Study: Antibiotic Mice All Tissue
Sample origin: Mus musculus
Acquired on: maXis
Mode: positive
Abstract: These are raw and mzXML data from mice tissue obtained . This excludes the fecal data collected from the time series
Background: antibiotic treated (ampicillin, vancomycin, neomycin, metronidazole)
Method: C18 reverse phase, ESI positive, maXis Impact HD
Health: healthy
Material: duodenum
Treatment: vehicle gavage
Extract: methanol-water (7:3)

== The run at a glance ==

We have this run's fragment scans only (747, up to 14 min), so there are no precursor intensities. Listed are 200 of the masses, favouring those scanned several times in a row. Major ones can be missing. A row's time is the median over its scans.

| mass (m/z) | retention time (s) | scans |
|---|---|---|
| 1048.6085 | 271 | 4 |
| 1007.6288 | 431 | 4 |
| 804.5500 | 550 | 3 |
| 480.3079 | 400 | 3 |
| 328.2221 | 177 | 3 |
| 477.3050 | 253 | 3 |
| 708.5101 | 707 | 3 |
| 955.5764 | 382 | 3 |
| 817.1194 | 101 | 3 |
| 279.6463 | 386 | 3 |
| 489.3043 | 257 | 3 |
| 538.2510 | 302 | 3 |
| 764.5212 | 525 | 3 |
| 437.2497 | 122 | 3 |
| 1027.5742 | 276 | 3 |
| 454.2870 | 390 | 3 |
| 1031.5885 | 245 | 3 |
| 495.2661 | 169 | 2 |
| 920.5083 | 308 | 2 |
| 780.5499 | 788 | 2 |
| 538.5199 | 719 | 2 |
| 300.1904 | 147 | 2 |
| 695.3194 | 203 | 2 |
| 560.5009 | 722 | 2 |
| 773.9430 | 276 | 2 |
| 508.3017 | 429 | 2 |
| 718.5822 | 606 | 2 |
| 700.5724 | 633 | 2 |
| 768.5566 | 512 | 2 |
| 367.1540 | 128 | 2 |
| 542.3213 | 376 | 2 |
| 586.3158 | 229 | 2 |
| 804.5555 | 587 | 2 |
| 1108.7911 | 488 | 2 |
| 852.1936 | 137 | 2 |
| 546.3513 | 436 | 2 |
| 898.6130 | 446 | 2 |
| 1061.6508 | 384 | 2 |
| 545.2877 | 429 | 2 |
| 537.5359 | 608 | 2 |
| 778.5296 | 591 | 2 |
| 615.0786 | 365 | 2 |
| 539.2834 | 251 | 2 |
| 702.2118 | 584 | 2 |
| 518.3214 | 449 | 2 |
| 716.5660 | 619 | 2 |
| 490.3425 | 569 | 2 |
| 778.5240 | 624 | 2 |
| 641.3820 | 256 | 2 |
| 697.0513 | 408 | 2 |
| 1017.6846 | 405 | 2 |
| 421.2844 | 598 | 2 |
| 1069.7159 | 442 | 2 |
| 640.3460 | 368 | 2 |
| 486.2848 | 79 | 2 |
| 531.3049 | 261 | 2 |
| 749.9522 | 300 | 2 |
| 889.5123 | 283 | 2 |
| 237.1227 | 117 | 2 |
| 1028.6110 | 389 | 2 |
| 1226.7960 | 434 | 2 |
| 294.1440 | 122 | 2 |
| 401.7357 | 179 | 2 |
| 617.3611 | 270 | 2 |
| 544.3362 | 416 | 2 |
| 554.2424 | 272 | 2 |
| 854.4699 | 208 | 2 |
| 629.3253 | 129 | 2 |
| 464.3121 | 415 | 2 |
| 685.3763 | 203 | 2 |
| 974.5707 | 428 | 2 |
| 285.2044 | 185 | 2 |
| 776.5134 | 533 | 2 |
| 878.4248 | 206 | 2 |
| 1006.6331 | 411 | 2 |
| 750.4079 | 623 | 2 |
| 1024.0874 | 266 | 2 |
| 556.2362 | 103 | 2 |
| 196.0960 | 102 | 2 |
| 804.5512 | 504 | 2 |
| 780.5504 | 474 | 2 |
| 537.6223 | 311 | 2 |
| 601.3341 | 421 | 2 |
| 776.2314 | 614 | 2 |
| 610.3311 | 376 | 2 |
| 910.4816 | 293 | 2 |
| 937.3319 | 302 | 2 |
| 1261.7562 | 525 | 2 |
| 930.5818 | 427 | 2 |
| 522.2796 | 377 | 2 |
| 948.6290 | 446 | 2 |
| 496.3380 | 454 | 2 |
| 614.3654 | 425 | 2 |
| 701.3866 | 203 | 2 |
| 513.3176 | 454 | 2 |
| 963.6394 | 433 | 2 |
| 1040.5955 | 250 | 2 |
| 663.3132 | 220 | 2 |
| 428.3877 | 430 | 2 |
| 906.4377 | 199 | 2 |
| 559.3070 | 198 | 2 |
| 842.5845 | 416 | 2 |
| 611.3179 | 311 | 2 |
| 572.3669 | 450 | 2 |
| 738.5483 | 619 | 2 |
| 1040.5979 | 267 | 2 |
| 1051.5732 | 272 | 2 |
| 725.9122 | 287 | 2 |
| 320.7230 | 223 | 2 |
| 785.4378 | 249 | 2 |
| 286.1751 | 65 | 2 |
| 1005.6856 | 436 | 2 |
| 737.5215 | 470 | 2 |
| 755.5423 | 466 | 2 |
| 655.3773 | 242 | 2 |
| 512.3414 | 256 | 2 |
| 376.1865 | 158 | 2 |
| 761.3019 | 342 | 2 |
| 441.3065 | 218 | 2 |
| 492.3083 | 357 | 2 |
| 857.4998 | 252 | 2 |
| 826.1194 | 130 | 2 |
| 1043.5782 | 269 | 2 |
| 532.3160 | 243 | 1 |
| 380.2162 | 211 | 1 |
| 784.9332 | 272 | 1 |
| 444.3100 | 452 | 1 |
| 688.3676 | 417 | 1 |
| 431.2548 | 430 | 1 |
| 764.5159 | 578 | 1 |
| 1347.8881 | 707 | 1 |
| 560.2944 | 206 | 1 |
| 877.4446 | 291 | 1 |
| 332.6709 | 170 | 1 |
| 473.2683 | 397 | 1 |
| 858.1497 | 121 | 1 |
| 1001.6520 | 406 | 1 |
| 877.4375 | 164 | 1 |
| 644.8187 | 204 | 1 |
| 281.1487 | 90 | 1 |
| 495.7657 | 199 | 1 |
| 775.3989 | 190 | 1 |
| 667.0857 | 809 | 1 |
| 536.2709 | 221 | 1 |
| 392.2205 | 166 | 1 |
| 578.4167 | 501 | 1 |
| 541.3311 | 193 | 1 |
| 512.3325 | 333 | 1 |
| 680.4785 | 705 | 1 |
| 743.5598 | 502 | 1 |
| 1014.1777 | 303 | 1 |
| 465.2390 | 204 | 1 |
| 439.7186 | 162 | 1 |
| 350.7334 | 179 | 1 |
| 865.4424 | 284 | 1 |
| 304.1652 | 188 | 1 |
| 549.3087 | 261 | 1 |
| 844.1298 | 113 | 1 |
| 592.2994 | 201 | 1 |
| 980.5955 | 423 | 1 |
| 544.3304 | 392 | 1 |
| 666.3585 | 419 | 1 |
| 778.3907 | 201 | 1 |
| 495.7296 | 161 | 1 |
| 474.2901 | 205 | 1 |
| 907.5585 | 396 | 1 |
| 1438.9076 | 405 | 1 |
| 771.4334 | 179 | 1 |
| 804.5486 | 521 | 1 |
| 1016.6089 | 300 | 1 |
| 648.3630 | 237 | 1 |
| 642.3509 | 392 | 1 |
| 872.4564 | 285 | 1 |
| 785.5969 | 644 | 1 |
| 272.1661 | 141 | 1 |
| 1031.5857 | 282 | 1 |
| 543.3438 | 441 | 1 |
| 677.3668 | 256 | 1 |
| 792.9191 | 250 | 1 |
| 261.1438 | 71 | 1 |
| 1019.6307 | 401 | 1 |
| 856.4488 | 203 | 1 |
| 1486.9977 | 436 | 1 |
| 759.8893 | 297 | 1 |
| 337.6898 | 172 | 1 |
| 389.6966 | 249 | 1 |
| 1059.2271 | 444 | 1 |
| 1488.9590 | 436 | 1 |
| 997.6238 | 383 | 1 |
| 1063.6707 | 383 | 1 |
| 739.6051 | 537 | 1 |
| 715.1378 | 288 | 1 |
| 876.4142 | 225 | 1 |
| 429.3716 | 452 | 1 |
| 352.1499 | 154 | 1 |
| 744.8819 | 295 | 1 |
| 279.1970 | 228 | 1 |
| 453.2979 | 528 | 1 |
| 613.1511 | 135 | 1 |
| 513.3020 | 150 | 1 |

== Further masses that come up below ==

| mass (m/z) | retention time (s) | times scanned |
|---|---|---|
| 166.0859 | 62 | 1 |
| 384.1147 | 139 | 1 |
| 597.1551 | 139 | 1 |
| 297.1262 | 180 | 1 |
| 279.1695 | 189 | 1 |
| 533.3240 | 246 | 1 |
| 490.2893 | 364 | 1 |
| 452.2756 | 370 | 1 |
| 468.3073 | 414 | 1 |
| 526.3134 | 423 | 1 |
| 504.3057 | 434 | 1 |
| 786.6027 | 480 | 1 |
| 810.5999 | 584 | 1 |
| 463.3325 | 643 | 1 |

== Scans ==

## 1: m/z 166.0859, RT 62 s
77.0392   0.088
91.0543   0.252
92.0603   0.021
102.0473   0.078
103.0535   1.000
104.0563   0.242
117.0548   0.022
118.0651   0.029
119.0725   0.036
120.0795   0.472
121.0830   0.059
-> Formula C9H11NO2, ion [M+H]+. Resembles Phenylalanine (NC(Cc1ccccc1)C(=O)O) but not peak for peak; possibly an isomer. Belongs to Carboxylic acids and derivatives.
Peak formulas, by exact mass:
- 77.0392: C6H5+ (loss of C3H7NO2)
- 91.0543: C7H7+ (loss of C2H5NO2)
- 103.0535: C8H7+ (loss of CH5NO2)
- 118.0651: C8H8N+ (loss of CH4O2)
- 120.0795: C8H10N+ (loss of CH2O2)

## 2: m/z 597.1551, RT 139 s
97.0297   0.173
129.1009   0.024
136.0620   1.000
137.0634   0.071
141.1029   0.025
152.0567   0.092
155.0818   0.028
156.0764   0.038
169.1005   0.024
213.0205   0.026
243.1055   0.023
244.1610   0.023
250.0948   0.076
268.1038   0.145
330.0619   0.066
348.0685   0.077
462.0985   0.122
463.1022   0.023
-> [M+H]+ of C20H25N10O10P; a weak lead is Nc1ncnc2c1ncn2C1OC(COP(=O)(O)OC2C(CO)OC(n3cnc4c(N)ncnc43)C2O)C(O)C1O or something close to it. Class: Purine nucleotides.
Peak formulas, by exact mass:
- 152.0567: C5H6N5O+
Possible structures for C20H25N10O10P [M+H]+ (probability):
- 0.32 Nc1ncnc2c1ncn2C1OC(COP(=O)(O)OC2C(CO)OC(n3cnc4c(N)ncnc43)C2O)C(O)C1O
- 0.10 Nc1ncnc2c1ncn2C1OC(COP(=O)(O)OC2C(O)C(CO)OC2n2cnc3c(N)ncnc32)C(O)C1O
- 0.04 Nc1ncnc2c1ncn2C1OC(COP(=O)(O)OCC2OC(n3cnc4c(N)ncnc43)C(O)C2O)C(O)C1O
- 0.04 COC1OC(n2cnc3c(N)ncnc32)C(O)C1OP(=O)(O)OCC1OC(n2cnc3c(N)ncnc32)C(O)C1O
- 0.50 none of these

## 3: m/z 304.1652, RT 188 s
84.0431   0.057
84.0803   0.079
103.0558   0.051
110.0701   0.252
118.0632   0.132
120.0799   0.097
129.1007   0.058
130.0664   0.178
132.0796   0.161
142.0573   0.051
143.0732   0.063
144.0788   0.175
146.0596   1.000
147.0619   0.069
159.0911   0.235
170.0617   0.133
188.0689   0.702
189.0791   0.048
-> [M+H]+ of C16H21N3O3; a weak lead is Val-trp, CC(C)C(N)C(=O)NC(Cc1c[nH]c2ccccc12)C(=O)O or something close to it.
Peak formulas, by exact mass:
- 84.0431: C4H6NO+
- 84.0803: C5H10N+
- 110.0701: C5H8N3+
- 120.0799: C8H10N+
- 132.0796: C9H10N+
- 146.0596: C9H8NO+
- 159.0911: C10H11N2+
- 188.0689: C11H10NO2+

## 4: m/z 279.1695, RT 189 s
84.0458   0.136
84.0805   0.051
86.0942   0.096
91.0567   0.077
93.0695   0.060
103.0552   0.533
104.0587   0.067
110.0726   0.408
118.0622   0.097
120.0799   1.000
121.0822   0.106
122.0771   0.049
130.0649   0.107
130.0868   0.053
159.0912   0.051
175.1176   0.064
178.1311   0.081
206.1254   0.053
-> [M+H]+ of C15H22N2O3; a weak lead is Phenylalanylisoleucine, CCC(C)C(NC(=O)C(N)Cc1ccccc1)C(=O)O or something close to it.
Peak formulas, by exact mass:
- 84.0805: C5H10N+
- 93.0695: C7H9+
- 120.0799: C8H10N+
- 130.0649: C9H8N+
- 130.0868: C6H12NO2+
- 159.0912: C10H11N2+
Possible structures for C15H22N2O3 [M+H]+ (probability):
- 0.10 Phenylalanylisoleucine, CCC(C)C(NC(=O)C(N)Cc1ccccc1)C(=O)O
- 0.06 H-Phe-Leu-OH, CC(C)CC(NC(=O)C(N)Cc1ccccc1)C(=O)O
- 0.03 H-Leu-Phe-OH, CC(C)CC(N)C(=O)NC(Cc1ccccc1)C(=O)O
- 0.81 none of these

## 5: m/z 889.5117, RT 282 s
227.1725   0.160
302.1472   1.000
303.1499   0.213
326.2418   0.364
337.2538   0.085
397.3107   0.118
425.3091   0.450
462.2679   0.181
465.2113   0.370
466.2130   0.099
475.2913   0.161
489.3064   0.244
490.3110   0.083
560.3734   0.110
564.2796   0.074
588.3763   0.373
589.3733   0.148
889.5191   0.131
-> [M+H]+ of C47H68N8O9; a weak lead is CC(C)CC(N)C(=O)NC(CC(C)C)C(=O)NC(C(=O)NC(C(=O)NC(Cc1ccc(O)cc1)C(=O)N1CCCC1C(=O)NC(Cc1c[nH]c2ccccc12)C(=O)O)C(C)C)C(C)C or something close to it. Class: Polypeptides.
Peak formulas, by exact mass:
- 227.1725: C8H19N8+
- 326.2418: C17H32N3O3+
- 337.2538: C13H33N6O4+
- 564.2796: C30H38N5O6+
- 889.5191: C47H69N8O9+ precursor

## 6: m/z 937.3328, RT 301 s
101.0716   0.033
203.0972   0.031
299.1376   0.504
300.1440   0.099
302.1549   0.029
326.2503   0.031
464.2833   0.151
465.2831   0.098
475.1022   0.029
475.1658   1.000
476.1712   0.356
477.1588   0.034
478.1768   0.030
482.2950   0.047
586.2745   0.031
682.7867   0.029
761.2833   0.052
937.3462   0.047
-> [M+H]+ of C45H52N4O18; a weak lead is Bilirubin diglucuronide, C=CC1=C(C)C(=Cc2[nH]c(Cc3[nH]c(C=C4NC(=O)C(C)=C4C=C)c(C)c3CCC(=O)OC3OC(C(=O)O)C(O)C(O)C3O)c(CCC(=O)OC3OC(C(=O)O)C(O)C(O)C3O)c2C)NC1=O or something close to it. Class: Tetrapyrroles and derivatives.
Peak formulas, by exact mass:
- 299.1376: C17H19N2O3+
Possible structures for C45H52N4O18 [M+H]+ (probability):
- 0.30 Bilirubin diglucuronide, C=CC1=C(C)C(=Cc2[nH]c(Cc3[nH]c(C=C4NC(=O)C(C)=C4C=C)c(C)c3CCC(=O)OC3OC(C(=O)O)C(O)C(O)C3O)c(CCC(=O)OC3OC(C(=O)O)C(O)C(O)C3O)c2C)NC1=O
- 0.04 C=CC1=C(C)C(OC(=O)C2OC(O)C(O)C(O)C2O)=NC1=Cc1[nH]c(Cc2[nH]c(C=C3N=C(OC(=O)C4OC(O)C(O)C(O)C4O)C(C=C)=C3C)c(C)c2CCC(=O)O)c(CCC(=O)O)c1C
- 0.66 none of these

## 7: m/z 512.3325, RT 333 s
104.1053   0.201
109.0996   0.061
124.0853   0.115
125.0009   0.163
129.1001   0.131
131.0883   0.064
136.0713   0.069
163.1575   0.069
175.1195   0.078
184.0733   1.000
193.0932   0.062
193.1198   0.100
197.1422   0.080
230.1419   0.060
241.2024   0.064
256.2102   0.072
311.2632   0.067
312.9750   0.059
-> Tentatively the lipid LPC 16:0;O (C24H50NO8P, [M+H]+). This scan alone may not settle the call.
Peak formulas, by exact mass:
- 184.0733: C5H15NO4P+

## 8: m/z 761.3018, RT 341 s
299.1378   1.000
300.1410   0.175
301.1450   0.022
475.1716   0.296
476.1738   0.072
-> [M+H]+ of C39H44N4O12; a weak lead is Bilirubin glucuronide, C=CC1=C(C)C(=Cc2[nH]c(Cc3[nH]c(C=C4NC(=O)C(C)=C4C=C)c(C)c3CCC(=O)O)c(CCC(=O)OC3OC(C(=O)O)C(O)C(O)C3O)c2C)NC1=O or something close to it. Class: Tetrapyrroles and derivatives.
Peak formulas, by exact mass:
- 299.1378: C17H19N2O3+
Possible structures for C39H44N4O12 [M+H]+ (probability):
- 0.23 Bilirubin glucuronide, C=CC1=C(C)C(=Cc2[nH]c(Cc3[nH]c(C=C4NC(=O)C(C)=C4C=C)c(C)c3CCC(=O)O)c(CCC(=O)OC3OC(C(=O)O)C(O)C(O)C3O)c2C)NC1=O
- 0.21 mono(glucosyluronic acid)bilirubin, C=CC1=C(C)C(=Cc2[nH]c(Cc3[nH]c(C=C4NC(=O)C(C)=C4C=C)c(C)c3CCC(=O)OC3OC(C(=O)O)C(O)C(O)C3O)c(CCC(=O)O)c2C)NC1=O
- 0.03 C=CC1=C(C)C(=Cc2[nH]c(Cc3[nH]c(C=C4NC(=O)C(C)=C4C=C)c(C)c3CCC(=O)O)c(CCC(=O)OC3C(O)C(O)OC(C(=O)O)C3O)c2C)NC1=O
- 0.03 C=CC1=C(C)C(=Cc2[nH]c(Cc3[nH]c(C=C4NC(=O)C(C)=C4C=C)c(C)c3CCC(=O)O)c(CCC(=O)OC3C(O)OC(C(=O)O)C(O)C3O)c2C)NC1=O
- 0.50 none of these

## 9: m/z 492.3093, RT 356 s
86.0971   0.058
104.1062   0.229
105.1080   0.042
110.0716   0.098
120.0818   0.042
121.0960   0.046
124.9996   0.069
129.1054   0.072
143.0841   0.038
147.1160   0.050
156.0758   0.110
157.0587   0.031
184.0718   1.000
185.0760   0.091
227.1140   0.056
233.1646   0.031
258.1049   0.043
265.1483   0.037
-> Fragments are those of a lysophosphatidylcholine. Mass fits LPC 16:2, C24H46NO7P, as [M+H]+. The chain is known only by its carbons and double bonds.
Peak formulas, by exact mass:
- 86.0971: C5H12N+
- 104.1062: C5H14NO+
- 124.9996: C2H6O4P+
- 147.1160: C11H15+
- 184.0718: C5H15NO4P+

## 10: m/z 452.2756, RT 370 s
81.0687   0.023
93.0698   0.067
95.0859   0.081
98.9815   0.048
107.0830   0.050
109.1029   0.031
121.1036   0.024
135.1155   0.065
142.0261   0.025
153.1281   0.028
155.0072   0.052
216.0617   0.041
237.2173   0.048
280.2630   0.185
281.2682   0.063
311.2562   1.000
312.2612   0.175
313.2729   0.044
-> Level 3: LPE 16:1 | C21H42NO7P | [M+H]+.
Peak formulas, by exact mass:
- 93.0698: C7H9+
- 95.0859: C7H11+
- 135.1155: C10H15+
- 216.0617: C5H15NO6P+
- 280.2630: C18H34NO+
- 311.2562: C19H35O3+
- 313.2729: C19H37O3+

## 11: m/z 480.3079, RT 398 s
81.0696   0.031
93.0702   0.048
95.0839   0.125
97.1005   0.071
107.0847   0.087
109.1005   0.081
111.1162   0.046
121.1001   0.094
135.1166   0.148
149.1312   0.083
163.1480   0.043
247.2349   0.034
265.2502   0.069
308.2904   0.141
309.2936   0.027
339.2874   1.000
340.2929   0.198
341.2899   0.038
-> Fragments are those of a lysophosphatidylethanolamine. Mass fits LPE 18:1, C23H46NO7P, as [M+H]+.
Peak formulas, by exact mass:
- 93.0702: C7H9+
- 97.1005: C7H13+
- 107.0847: C8H11+
- 109.1005: C8H13+
- 111.1162: C8H15+
- 121.1001: C9H13+
- 135.1166: C10H15+
- 149.1312: C11H17+
- 163.1480: C12H19+
- 265.2502: C18H33O+
- 339.2874: C21H39O3+

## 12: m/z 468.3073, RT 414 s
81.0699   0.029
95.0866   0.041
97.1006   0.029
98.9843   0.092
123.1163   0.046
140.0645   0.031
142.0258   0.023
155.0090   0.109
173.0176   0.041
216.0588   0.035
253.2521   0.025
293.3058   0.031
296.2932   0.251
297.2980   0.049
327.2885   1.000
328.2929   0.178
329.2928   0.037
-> lysophosphatidylethanolamine; LPE 17:0; C22H46NO7P; [M+H]+. Branching and the place of the chain on the backbone are not determined.
Peak formulas, by exact mass:
- 98.9843: H4O4P+
- 123.1163: C9H15+
- 155.0090: C3H8O5P+
- 296.2932: C19H38NO+
- 327.2885: C20H39O3+

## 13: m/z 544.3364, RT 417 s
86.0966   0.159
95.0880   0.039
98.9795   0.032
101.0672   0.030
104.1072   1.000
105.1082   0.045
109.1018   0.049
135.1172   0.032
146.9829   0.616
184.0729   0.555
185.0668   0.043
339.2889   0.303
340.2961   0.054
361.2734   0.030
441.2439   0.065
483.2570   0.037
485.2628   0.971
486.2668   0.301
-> [M+Na]+ of C26H52NO7P. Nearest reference: LPC 18:1; the fit is partial. Double-bond position and branching are not determined. Compound class: lysophosphatidylcholine.
Peak formulas, by exact mass:
- 86.0966: C5H12N+
- 104.1072: C5H14NO+
- 135.1172: C10H15+
- 146.9829: C4H4O4P+
- 339.2889: C21H39O3+
- 485.2628: C23H43NaO7P+ (loss of C3H9N)

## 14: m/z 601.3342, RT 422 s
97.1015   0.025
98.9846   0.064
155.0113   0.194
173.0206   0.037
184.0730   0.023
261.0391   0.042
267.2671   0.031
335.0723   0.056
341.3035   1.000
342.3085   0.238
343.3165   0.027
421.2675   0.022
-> Probably LPI 18:0, C27H53O12P, as [M+H]+.
Peak formulas, by exact mass:
- 98.9846: H4O4P+
- 261.0391: C13H9O6+
- 335.0723: C9H20O11P+
- 341.3035: C21H41O3+

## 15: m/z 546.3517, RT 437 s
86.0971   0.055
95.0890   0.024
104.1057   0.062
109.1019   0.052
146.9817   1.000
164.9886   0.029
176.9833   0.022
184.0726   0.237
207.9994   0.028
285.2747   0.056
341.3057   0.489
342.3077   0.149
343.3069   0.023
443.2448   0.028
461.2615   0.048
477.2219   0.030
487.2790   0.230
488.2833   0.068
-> Probably LPC 18:0, C26H54NO7P, as [M+Na]+.
Peak formulas, by exact mass:
- 86.0971: C5H12N+
- 104.1057: C5H14NO+
- 146.9817: C2H5NaO4P+
- 461.2615: C21H43NaO7P+ (loss of C5H11N)
- 487.2790: C23H45NaO7P+ (loss of C3H9N)

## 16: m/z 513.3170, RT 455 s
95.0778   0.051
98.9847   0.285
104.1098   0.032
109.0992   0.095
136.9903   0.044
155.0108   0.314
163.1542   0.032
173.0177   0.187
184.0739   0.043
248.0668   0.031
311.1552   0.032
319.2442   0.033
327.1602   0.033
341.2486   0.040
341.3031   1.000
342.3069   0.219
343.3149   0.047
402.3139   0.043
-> Probably LPG 18:0, C24H49O9P, as [M+H]+. This scan alone may not settle the call.
Peak formulas, by exact mass:
- 98.9847: H4O4P+
- 155.0108: C3H8O5P+
- 341.3031: C21H41O3+

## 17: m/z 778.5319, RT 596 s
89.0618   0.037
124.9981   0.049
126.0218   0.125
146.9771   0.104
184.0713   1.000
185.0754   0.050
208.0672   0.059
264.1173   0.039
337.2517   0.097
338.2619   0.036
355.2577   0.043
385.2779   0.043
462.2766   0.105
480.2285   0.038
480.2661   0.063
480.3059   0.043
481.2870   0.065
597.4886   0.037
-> Probably PC 36:6, C44H76NO8P, as [M+H]+.
Peak formulas, by exact mass:
- 337.2517: C24H33O+
- 355.2577: C17H40O5P+
- 462.2766: C26H41NO4P+
- 480.3059: C23H47NO7P+

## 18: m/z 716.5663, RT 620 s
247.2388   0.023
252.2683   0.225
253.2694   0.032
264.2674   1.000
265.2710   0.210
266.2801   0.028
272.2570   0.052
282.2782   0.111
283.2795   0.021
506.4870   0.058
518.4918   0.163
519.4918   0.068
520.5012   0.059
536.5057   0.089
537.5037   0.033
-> Probably HexCer 34:1;O3, C40H77NO9, as [M+H]+.
Peak formulas, by exact mass:
- 252.2683: C17H34N+
- 264.2674: C18H34N+
- 272.2570: C16H34NO2+
- 282.2782: C18H36NO+
- 518.4918: C34H64NO2+
- 519.4918: C38H63+

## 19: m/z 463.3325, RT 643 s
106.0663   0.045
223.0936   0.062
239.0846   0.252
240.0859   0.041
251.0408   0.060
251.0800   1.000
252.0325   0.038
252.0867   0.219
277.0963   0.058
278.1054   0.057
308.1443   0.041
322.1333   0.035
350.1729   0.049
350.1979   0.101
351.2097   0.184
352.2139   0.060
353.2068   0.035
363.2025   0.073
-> [M+H]+ of C30H42N2O2; a weak lead is 1,4-bis(octylamino)anthracene-9,10-dione, CCCCCCCCNc1ccc(NCCCCCCCC)c2c1C(=O)c1ccccc1C2=O or something close to it. Class: Anthracenes. This scan alone may not settle the call.
Peak formulas, by exact mass:
- 239.0846: C19H11+
- 251.0800: C15H11N2O2+
- 350.1979: C22H26N2O2+•
Possible structures for C30H42N2O2 [M+H]+ (probability):
- 0.21 1,4-bis(octylamino)anthracene-9,10-dione, CCCCCCCCNc1ccc(NCCCCCCCC)c2c1C(=O)c1ccccc1C2=O
- 0.21 1,4-bis(2-ethylhexylamino)anthracene-9,10-dione, CCCCC(CC)CNc1ccc(NCC(CC)CCCC)c2c1C(=O)c1ccccc1C2=O
- 0.58 none of these

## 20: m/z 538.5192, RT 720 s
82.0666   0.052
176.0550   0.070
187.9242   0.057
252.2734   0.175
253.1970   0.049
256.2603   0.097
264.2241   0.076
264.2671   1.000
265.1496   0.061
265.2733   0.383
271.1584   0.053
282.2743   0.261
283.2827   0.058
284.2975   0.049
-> Lipid Cer 18:1;O2/16:0 (C34H67NO3, [M+H]+), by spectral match. Belongs to ceramide.
Peak formulas, by exact mass:
- 264.2671: C18H34N+

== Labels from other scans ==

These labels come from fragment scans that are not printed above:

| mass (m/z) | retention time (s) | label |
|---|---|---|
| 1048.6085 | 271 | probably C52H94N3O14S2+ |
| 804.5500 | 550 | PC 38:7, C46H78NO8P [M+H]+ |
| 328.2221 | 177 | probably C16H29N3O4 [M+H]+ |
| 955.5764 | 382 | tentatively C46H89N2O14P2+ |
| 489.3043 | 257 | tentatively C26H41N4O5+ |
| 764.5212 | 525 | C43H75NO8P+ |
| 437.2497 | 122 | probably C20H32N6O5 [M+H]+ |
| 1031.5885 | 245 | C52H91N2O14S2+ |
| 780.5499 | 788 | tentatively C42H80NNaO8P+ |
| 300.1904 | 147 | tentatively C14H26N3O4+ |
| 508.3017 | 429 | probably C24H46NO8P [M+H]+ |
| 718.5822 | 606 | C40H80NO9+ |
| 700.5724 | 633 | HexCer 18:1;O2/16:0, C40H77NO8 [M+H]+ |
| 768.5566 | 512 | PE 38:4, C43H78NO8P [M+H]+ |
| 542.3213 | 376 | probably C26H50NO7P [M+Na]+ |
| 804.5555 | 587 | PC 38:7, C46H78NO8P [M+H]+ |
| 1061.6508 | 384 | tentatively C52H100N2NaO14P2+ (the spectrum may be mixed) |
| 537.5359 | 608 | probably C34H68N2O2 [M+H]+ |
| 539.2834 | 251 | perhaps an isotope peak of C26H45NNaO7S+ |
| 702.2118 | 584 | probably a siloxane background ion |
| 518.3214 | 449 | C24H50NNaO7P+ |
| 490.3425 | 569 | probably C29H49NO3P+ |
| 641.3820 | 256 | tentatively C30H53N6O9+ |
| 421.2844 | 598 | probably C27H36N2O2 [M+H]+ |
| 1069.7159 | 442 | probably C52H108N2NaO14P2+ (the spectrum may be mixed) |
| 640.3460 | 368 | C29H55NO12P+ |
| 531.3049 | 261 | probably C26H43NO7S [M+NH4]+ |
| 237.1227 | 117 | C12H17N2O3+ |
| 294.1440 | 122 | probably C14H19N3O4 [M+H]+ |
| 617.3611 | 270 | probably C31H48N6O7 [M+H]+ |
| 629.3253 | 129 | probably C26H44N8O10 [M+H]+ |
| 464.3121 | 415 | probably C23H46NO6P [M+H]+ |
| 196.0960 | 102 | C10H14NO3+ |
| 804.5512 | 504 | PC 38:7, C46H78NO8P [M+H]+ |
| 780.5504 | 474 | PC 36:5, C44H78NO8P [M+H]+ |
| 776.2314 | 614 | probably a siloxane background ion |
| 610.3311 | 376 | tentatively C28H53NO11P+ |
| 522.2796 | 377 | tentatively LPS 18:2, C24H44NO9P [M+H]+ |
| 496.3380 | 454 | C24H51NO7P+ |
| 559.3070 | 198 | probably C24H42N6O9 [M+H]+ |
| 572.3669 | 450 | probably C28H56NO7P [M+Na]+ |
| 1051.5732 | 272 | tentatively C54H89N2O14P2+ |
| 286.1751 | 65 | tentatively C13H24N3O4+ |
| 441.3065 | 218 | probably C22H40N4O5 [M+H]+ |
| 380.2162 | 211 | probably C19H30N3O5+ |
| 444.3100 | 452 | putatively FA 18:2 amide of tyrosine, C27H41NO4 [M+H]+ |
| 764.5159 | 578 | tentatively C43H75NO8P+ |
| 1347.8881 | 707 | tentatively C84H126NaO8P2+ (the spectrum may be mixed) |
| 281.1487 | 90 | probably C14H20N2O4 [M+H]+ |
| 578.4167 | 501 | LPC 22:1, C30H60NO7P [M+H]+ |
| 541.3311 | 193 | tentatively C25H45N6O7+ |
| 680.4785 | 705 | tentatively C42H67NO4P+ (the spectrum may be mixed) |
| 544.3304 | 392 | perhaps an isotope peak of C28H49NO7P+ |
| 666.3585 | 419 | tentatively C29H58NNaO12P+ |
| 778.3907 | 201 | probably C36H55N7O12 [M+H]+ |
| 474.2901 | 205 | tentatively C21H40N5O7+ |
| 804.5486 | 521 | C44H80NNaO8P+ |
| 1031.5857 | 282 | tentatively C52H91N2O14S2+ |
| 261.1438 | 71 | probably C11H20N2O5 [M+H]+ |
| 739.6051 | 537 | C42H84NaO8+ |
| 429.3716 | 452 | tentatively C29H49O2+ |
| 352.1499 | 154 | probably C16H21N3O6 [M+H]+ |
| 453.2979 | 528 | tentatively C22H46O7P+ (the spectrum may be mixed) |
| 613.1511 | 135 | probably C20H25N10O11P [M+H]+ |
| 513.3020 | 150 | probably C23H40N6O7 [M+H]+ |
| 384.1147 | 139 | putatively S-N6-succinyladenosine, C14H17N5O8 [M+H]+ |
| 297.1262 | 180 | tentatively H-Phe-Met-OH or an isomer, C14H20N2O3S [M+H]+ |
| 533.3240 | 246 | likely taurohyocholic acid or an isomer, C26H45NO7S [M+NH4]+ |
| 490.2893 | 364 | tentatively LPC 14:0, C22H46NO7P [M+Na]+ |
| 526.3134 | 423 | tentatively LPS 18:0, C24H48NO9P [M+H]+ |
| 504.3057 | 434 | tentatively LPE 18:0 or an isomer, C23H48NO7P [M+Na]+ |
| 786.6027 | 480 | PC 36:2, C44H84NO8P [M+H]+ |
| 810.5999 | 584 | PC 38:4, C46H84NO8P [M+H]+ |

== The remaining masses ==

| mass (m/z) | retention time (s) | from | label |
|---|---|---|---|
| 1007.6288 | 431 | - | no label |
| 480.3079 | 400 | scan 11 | LPE 18:1, C23H46NO7P [M+H]+ |
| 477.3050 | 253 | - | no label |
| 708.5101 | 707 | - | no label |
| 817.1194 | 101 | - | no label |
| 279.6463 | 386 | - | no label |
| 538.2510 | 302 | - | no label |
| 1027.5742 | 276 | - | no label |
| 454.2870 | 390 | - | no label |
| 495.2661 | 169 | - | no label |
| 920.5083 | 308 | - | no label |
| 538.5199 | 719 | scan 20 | putatively Cer 18:1;O2/16:0, C34H67NO3 [M+H]+ |
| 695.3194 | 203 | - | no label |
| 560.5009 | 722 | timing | probably [M+Na]+ of the molecule that gives 538.5199 (putatively Cer 18:1;O2/16:0) |
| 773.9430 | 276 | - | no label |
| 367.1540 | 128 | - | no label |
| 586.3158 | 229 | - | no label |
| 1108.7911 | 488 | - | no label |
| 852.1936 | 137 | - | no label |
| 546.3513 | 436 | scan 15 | likely LPC 18:0, C26H54NO7P [M+Na]+ |
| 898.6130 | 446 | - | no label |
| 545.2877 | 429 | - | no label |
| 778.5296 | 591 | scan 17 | likely PC 36:6, C44H76NO8P [M+H]+ |
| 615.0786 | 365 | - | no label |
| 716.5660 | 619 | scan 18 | likely HexCer 34:1;O3, C40H77NO9 [M+H]+ |
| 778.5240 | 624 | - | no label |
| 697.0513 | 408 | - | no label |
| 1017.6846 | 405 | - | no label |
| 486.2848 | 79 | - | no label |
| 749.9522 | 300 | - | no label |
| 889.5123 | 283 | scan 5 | tentatively CC(C)CC(N)C(=O)NC(CC(C)C)C(=O)NC(C(=O)NC(C(=O)NC(Cc1ccc(O)cc1)C(=O)N1CCCC1C(=O)NC(Cc1c[nH]c2ccccc12)C(=O)O)C(C)C)C(C)C or an isomer, C47H68N8O9 [M+H]+ |
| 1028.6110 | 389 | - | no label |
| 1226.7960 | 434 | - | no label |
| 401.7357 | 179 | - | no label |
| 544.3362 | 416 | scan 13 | tentatively LPC 18:1 or an isomer, C26H52NO7P [M+Na]+ |
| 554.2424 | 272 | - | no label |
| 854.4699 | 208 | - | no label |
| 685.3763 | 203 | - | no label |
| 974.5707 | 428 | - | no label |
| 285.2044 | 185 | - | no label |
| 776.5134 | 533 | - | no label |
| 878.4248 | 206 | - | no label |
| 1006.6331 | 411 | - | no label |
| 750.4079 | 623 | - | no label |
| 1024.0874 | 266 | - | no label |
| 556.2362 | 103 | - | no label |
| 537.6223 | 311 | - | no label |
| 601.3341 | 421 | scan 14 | likely LPI 18:0, C27H53O12P [M+H]+ |
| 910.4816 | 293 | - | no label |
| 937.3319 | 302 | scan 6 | tentatively Bilirubin diglucuronide or an isomer, C45H52N4O18 [M+H]+ |
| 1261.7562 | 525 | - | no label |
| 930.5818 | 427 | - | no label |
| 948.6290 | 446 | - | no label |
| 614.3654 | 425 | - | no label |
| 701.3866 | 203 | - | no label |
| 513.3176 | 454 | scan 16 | likely LPG 18:0, C24H49O9P [M+H]+ |
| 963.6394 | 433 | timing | probably [2M+H]+ of the molecule that gives 504.3057 (tentatively LPE 18:0 or an isomer) |
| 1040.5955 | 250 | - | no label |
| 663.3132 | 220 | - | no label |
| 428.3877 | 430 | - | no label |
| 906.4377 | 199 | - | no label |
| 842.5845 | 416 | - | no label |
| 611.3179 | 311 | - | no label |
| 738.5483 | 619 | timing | probably [M+Na]+ of the molecule that gives 716.5660 (likely HexCer 34:1;O3) |
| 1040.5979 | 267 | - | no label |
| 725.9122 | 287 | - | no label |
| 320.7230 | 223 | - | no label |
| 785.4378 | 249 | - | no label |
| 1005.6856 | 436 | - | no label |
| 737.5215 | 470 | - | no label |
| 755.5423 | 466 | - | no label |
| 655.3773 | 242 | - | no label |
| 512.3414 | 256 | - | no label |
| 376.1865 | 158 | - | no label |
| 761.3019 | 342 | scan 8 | tentatively Bilirubin glucuronide or an isomer, C39H44N4O12 [M+H]+ |
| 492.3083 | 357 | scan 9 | LPC 16:2, C24H46NO7P [M+H]+ |
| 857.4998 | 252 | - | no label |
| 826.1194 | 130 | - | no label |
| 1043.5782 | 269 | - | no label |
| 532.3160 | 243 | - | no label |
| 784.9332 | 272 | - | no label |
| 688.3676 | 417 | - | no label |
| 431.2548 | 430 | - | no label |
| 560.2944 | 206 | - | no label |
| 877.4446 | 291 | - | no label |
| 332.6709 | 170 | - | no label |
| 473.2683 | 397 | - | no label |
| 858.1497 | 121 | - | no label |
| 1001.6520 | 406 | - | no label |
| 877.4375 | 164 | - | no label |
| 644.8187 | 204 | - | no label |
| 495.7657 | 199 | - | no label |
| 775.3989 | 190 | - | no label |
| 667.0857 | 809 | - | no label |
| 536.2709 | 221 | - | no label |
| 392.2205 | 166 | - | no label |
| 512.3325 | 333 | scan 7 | tentatively LPC 16:0;O, C24H50NO8P [M+H]+ |
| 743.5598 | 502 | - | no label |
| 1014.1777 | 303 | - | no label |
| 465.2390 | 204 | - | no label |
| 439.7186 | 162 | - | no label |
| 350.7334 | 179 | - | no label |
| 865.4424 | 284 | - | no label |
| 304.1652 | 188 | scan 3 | tentatively Val-trp or an isomer, C16H21N3O3 [M+H]+ |
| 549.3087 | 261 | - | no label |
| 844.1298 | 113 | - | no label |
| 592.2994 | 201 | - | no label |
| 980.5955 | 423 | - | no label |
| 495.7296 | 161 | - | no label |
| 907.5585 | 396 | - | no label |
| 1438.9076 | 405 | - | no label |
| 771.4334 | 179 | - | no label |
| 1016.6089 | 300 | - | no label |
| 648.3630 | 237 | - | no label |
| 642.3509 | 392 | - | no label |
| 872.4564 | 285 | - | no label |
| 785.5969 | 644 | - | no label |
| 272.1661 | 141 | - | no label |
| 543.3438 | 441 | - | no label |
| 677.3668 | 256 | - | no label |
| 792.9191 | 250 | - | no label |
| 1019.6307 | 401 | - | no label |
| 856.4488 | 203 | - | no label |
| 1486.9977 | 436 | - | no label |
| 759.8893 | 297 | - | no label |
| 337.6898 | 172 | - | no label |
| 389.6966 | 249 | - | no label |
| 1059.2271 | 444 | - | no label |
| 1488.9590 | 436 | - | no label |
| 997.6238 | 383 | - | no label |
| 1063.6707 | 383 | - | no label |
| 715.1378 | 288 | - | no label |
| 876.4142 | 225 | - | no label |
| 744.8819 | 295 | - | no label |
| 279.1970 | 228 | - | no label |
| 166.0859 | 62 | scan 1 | tentatively Phenylalanine or an isomer, C9H11NO2 [M+H]+ |
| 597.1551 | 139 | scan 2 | tentatively Nc1ncnc2c1ncn2C1OC(COP(=O)(O)OC2C(CO)OC(n3cnc4c(N)ncnc43)C2O)C(O)C1O or an isomer, C20H25N10O10P [M+H]+ |
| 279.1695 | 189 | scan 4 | tentatively Phenylalanylisoleucine or an isomer, C15H22N2O3 [M+H]+ |
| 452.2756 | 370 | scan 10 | LPE 16:1, C21H42NO7P [M+H]+ |
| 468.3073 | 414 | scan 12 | LPE 17:0, C22H46NO7P [M+H]+ |
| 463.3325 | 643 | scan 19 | tentatively 1,4-bis(octylamino)anthracene-9,10-dione or an isomer, C30H42N2O2 [M+H]+, usually a lab contaminant |

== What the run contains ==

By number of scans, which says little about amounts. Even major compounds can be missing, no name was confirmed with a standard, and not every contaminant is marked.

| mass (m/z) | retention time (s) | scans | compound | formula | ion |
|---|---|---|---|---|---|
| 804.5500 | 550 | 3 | PC 38:7 | C46H78NO8P | [M+H]+ |
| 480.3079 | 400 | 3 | LPE 18:1 | C23H46NO7P | [M+H]+ |
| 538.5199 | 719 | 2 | putatively Cer 18:1;O2/16:0 | C34H67NO3 | [M+H]+ |
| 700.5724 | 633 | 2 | HexCer 18:1;O2/16:0 | C40H77NO8 | [M+H]+ |
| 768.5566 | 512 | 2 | PE 38:4 | C43H78NO8P | [M+H]+ |
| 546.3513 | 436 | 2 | likely LPC 18:0 | C26H54NO7P | [M+Na]+ |
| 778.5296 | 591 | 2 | likely PC 36:6 | C44H76NO8P | [M+H]+ |
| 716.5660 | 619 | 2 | likely HexCer 34:1;O3 | C40H77NO9 | [M+H]+ |
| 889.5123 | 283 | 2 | tentatively CC(C)CC(N)C(=O)NC(CC(C)C)C(=O)NC(C(=O)NC(C(=O)NC(Cc1ccc(O)cc1)C(=O)N1CCCC1C(=O)NC(Cc1c[nH]c2ccccc12)C(=O)O)C(C)C)C(C)C or an isomer | C47H68N8O9 | [M+H]+ |
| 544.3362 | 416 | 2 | tentatively LPC 18:1 or an isomer | C26H52NO7P | [M+Na]+ |
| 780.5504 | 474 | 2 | PC 36:5 | C44H78NO8P | [M+H]+ |
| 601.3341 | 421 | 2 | likely LPI 18:0 | C27H53O12P | [M+H]+ |
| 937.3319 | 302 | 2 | tentatively Bilirubin diglucuronide or an isomer | C45H52N4O18 | [M+H]+ |
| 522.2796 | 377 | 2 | tentatively LPS 18:2 | C24H44NO9P | [M+H]+ |
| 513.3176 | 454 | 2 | likely LPG 18:0 | C24H49O9P | [M+H]+ |
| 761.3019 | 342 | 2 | tentatively Bilirubin glucuronide or an isomer | C39H44N4O12 | [M+H]+ |
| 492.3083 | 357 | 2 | LPC 16:2 | C24H46NO7P | [M+H]+ |
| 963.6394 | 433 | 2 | tentatively LPE 18:0 or an isomer | C23H48NO7P | probably [2M+H]+ |
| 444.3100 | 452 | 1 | putatively FA 18:2 amide of tyrosine | C27H41NO4 | [M+H]+ |
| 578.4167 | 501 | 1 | LPC 22:1 | C30H60NO7P | [M+H]+ |
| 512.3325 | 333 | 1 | tentatively LPC 16:0;O | C24H50NO8P | [M+H]+ |
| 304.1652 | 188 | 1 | tentatively Val-trp or an isomer | C16H21N3O3 | [M+H]+ |
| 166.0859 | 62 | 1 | tentatively Phenylalanine or an isomer | C9H11NO2 | [M+H]+ |
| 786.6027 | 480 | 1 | PC 36:2 | C44H84NO8P | [M+H]+ |
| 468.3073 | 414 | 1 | LPE 17:0 | C22H46NO7P | [M+H]+ |
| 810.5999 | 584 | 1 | PC 38:4 | C46H84NO8P | [M+H]+ |
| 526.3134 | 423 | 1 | tentatively LPS 18:0 | C24H48NO9P | [M+H]+ |
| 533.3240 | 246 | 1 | likely taurohyocholic acid or an isomer | C26H45NO7S | [M+NH4]+ |
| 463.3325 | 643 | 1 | tentatively 1,4-bis(octylamino)anthracene-9,10-dione or an isomer, usually a lab contaminant | C30H42N2O2 | [M+H]+ |
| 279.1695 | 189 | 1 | tentatively Phenylalanylisoleucine or an isomer | C15H22N2O3 | [M+H]+ |
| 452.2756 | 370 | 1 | LPE 16:1 | C21H42NO7P | [M+H]+ |
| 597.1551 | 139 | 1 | tentatively Nc1ncnc2c1ncn2C1OC(COP(=O)(O)OC2C(CO)OC(n3cnc4c(N)ncnc43)C2O)C(O)C1O or an isomer | C20H25N10O10P | [M+H]+ |
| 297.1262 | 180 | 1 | tentatively H-Phe-Met-OH or an isomer | C14H20N2O3S | [M+H]+ |
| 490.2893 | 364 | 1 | tentatively LPC 14:0 | C22H46NO7P | [M+Na]+ |
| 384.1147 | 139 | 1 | putatively S-N6-succinyladenosine | C14H17N5O8 | [M+H]+ |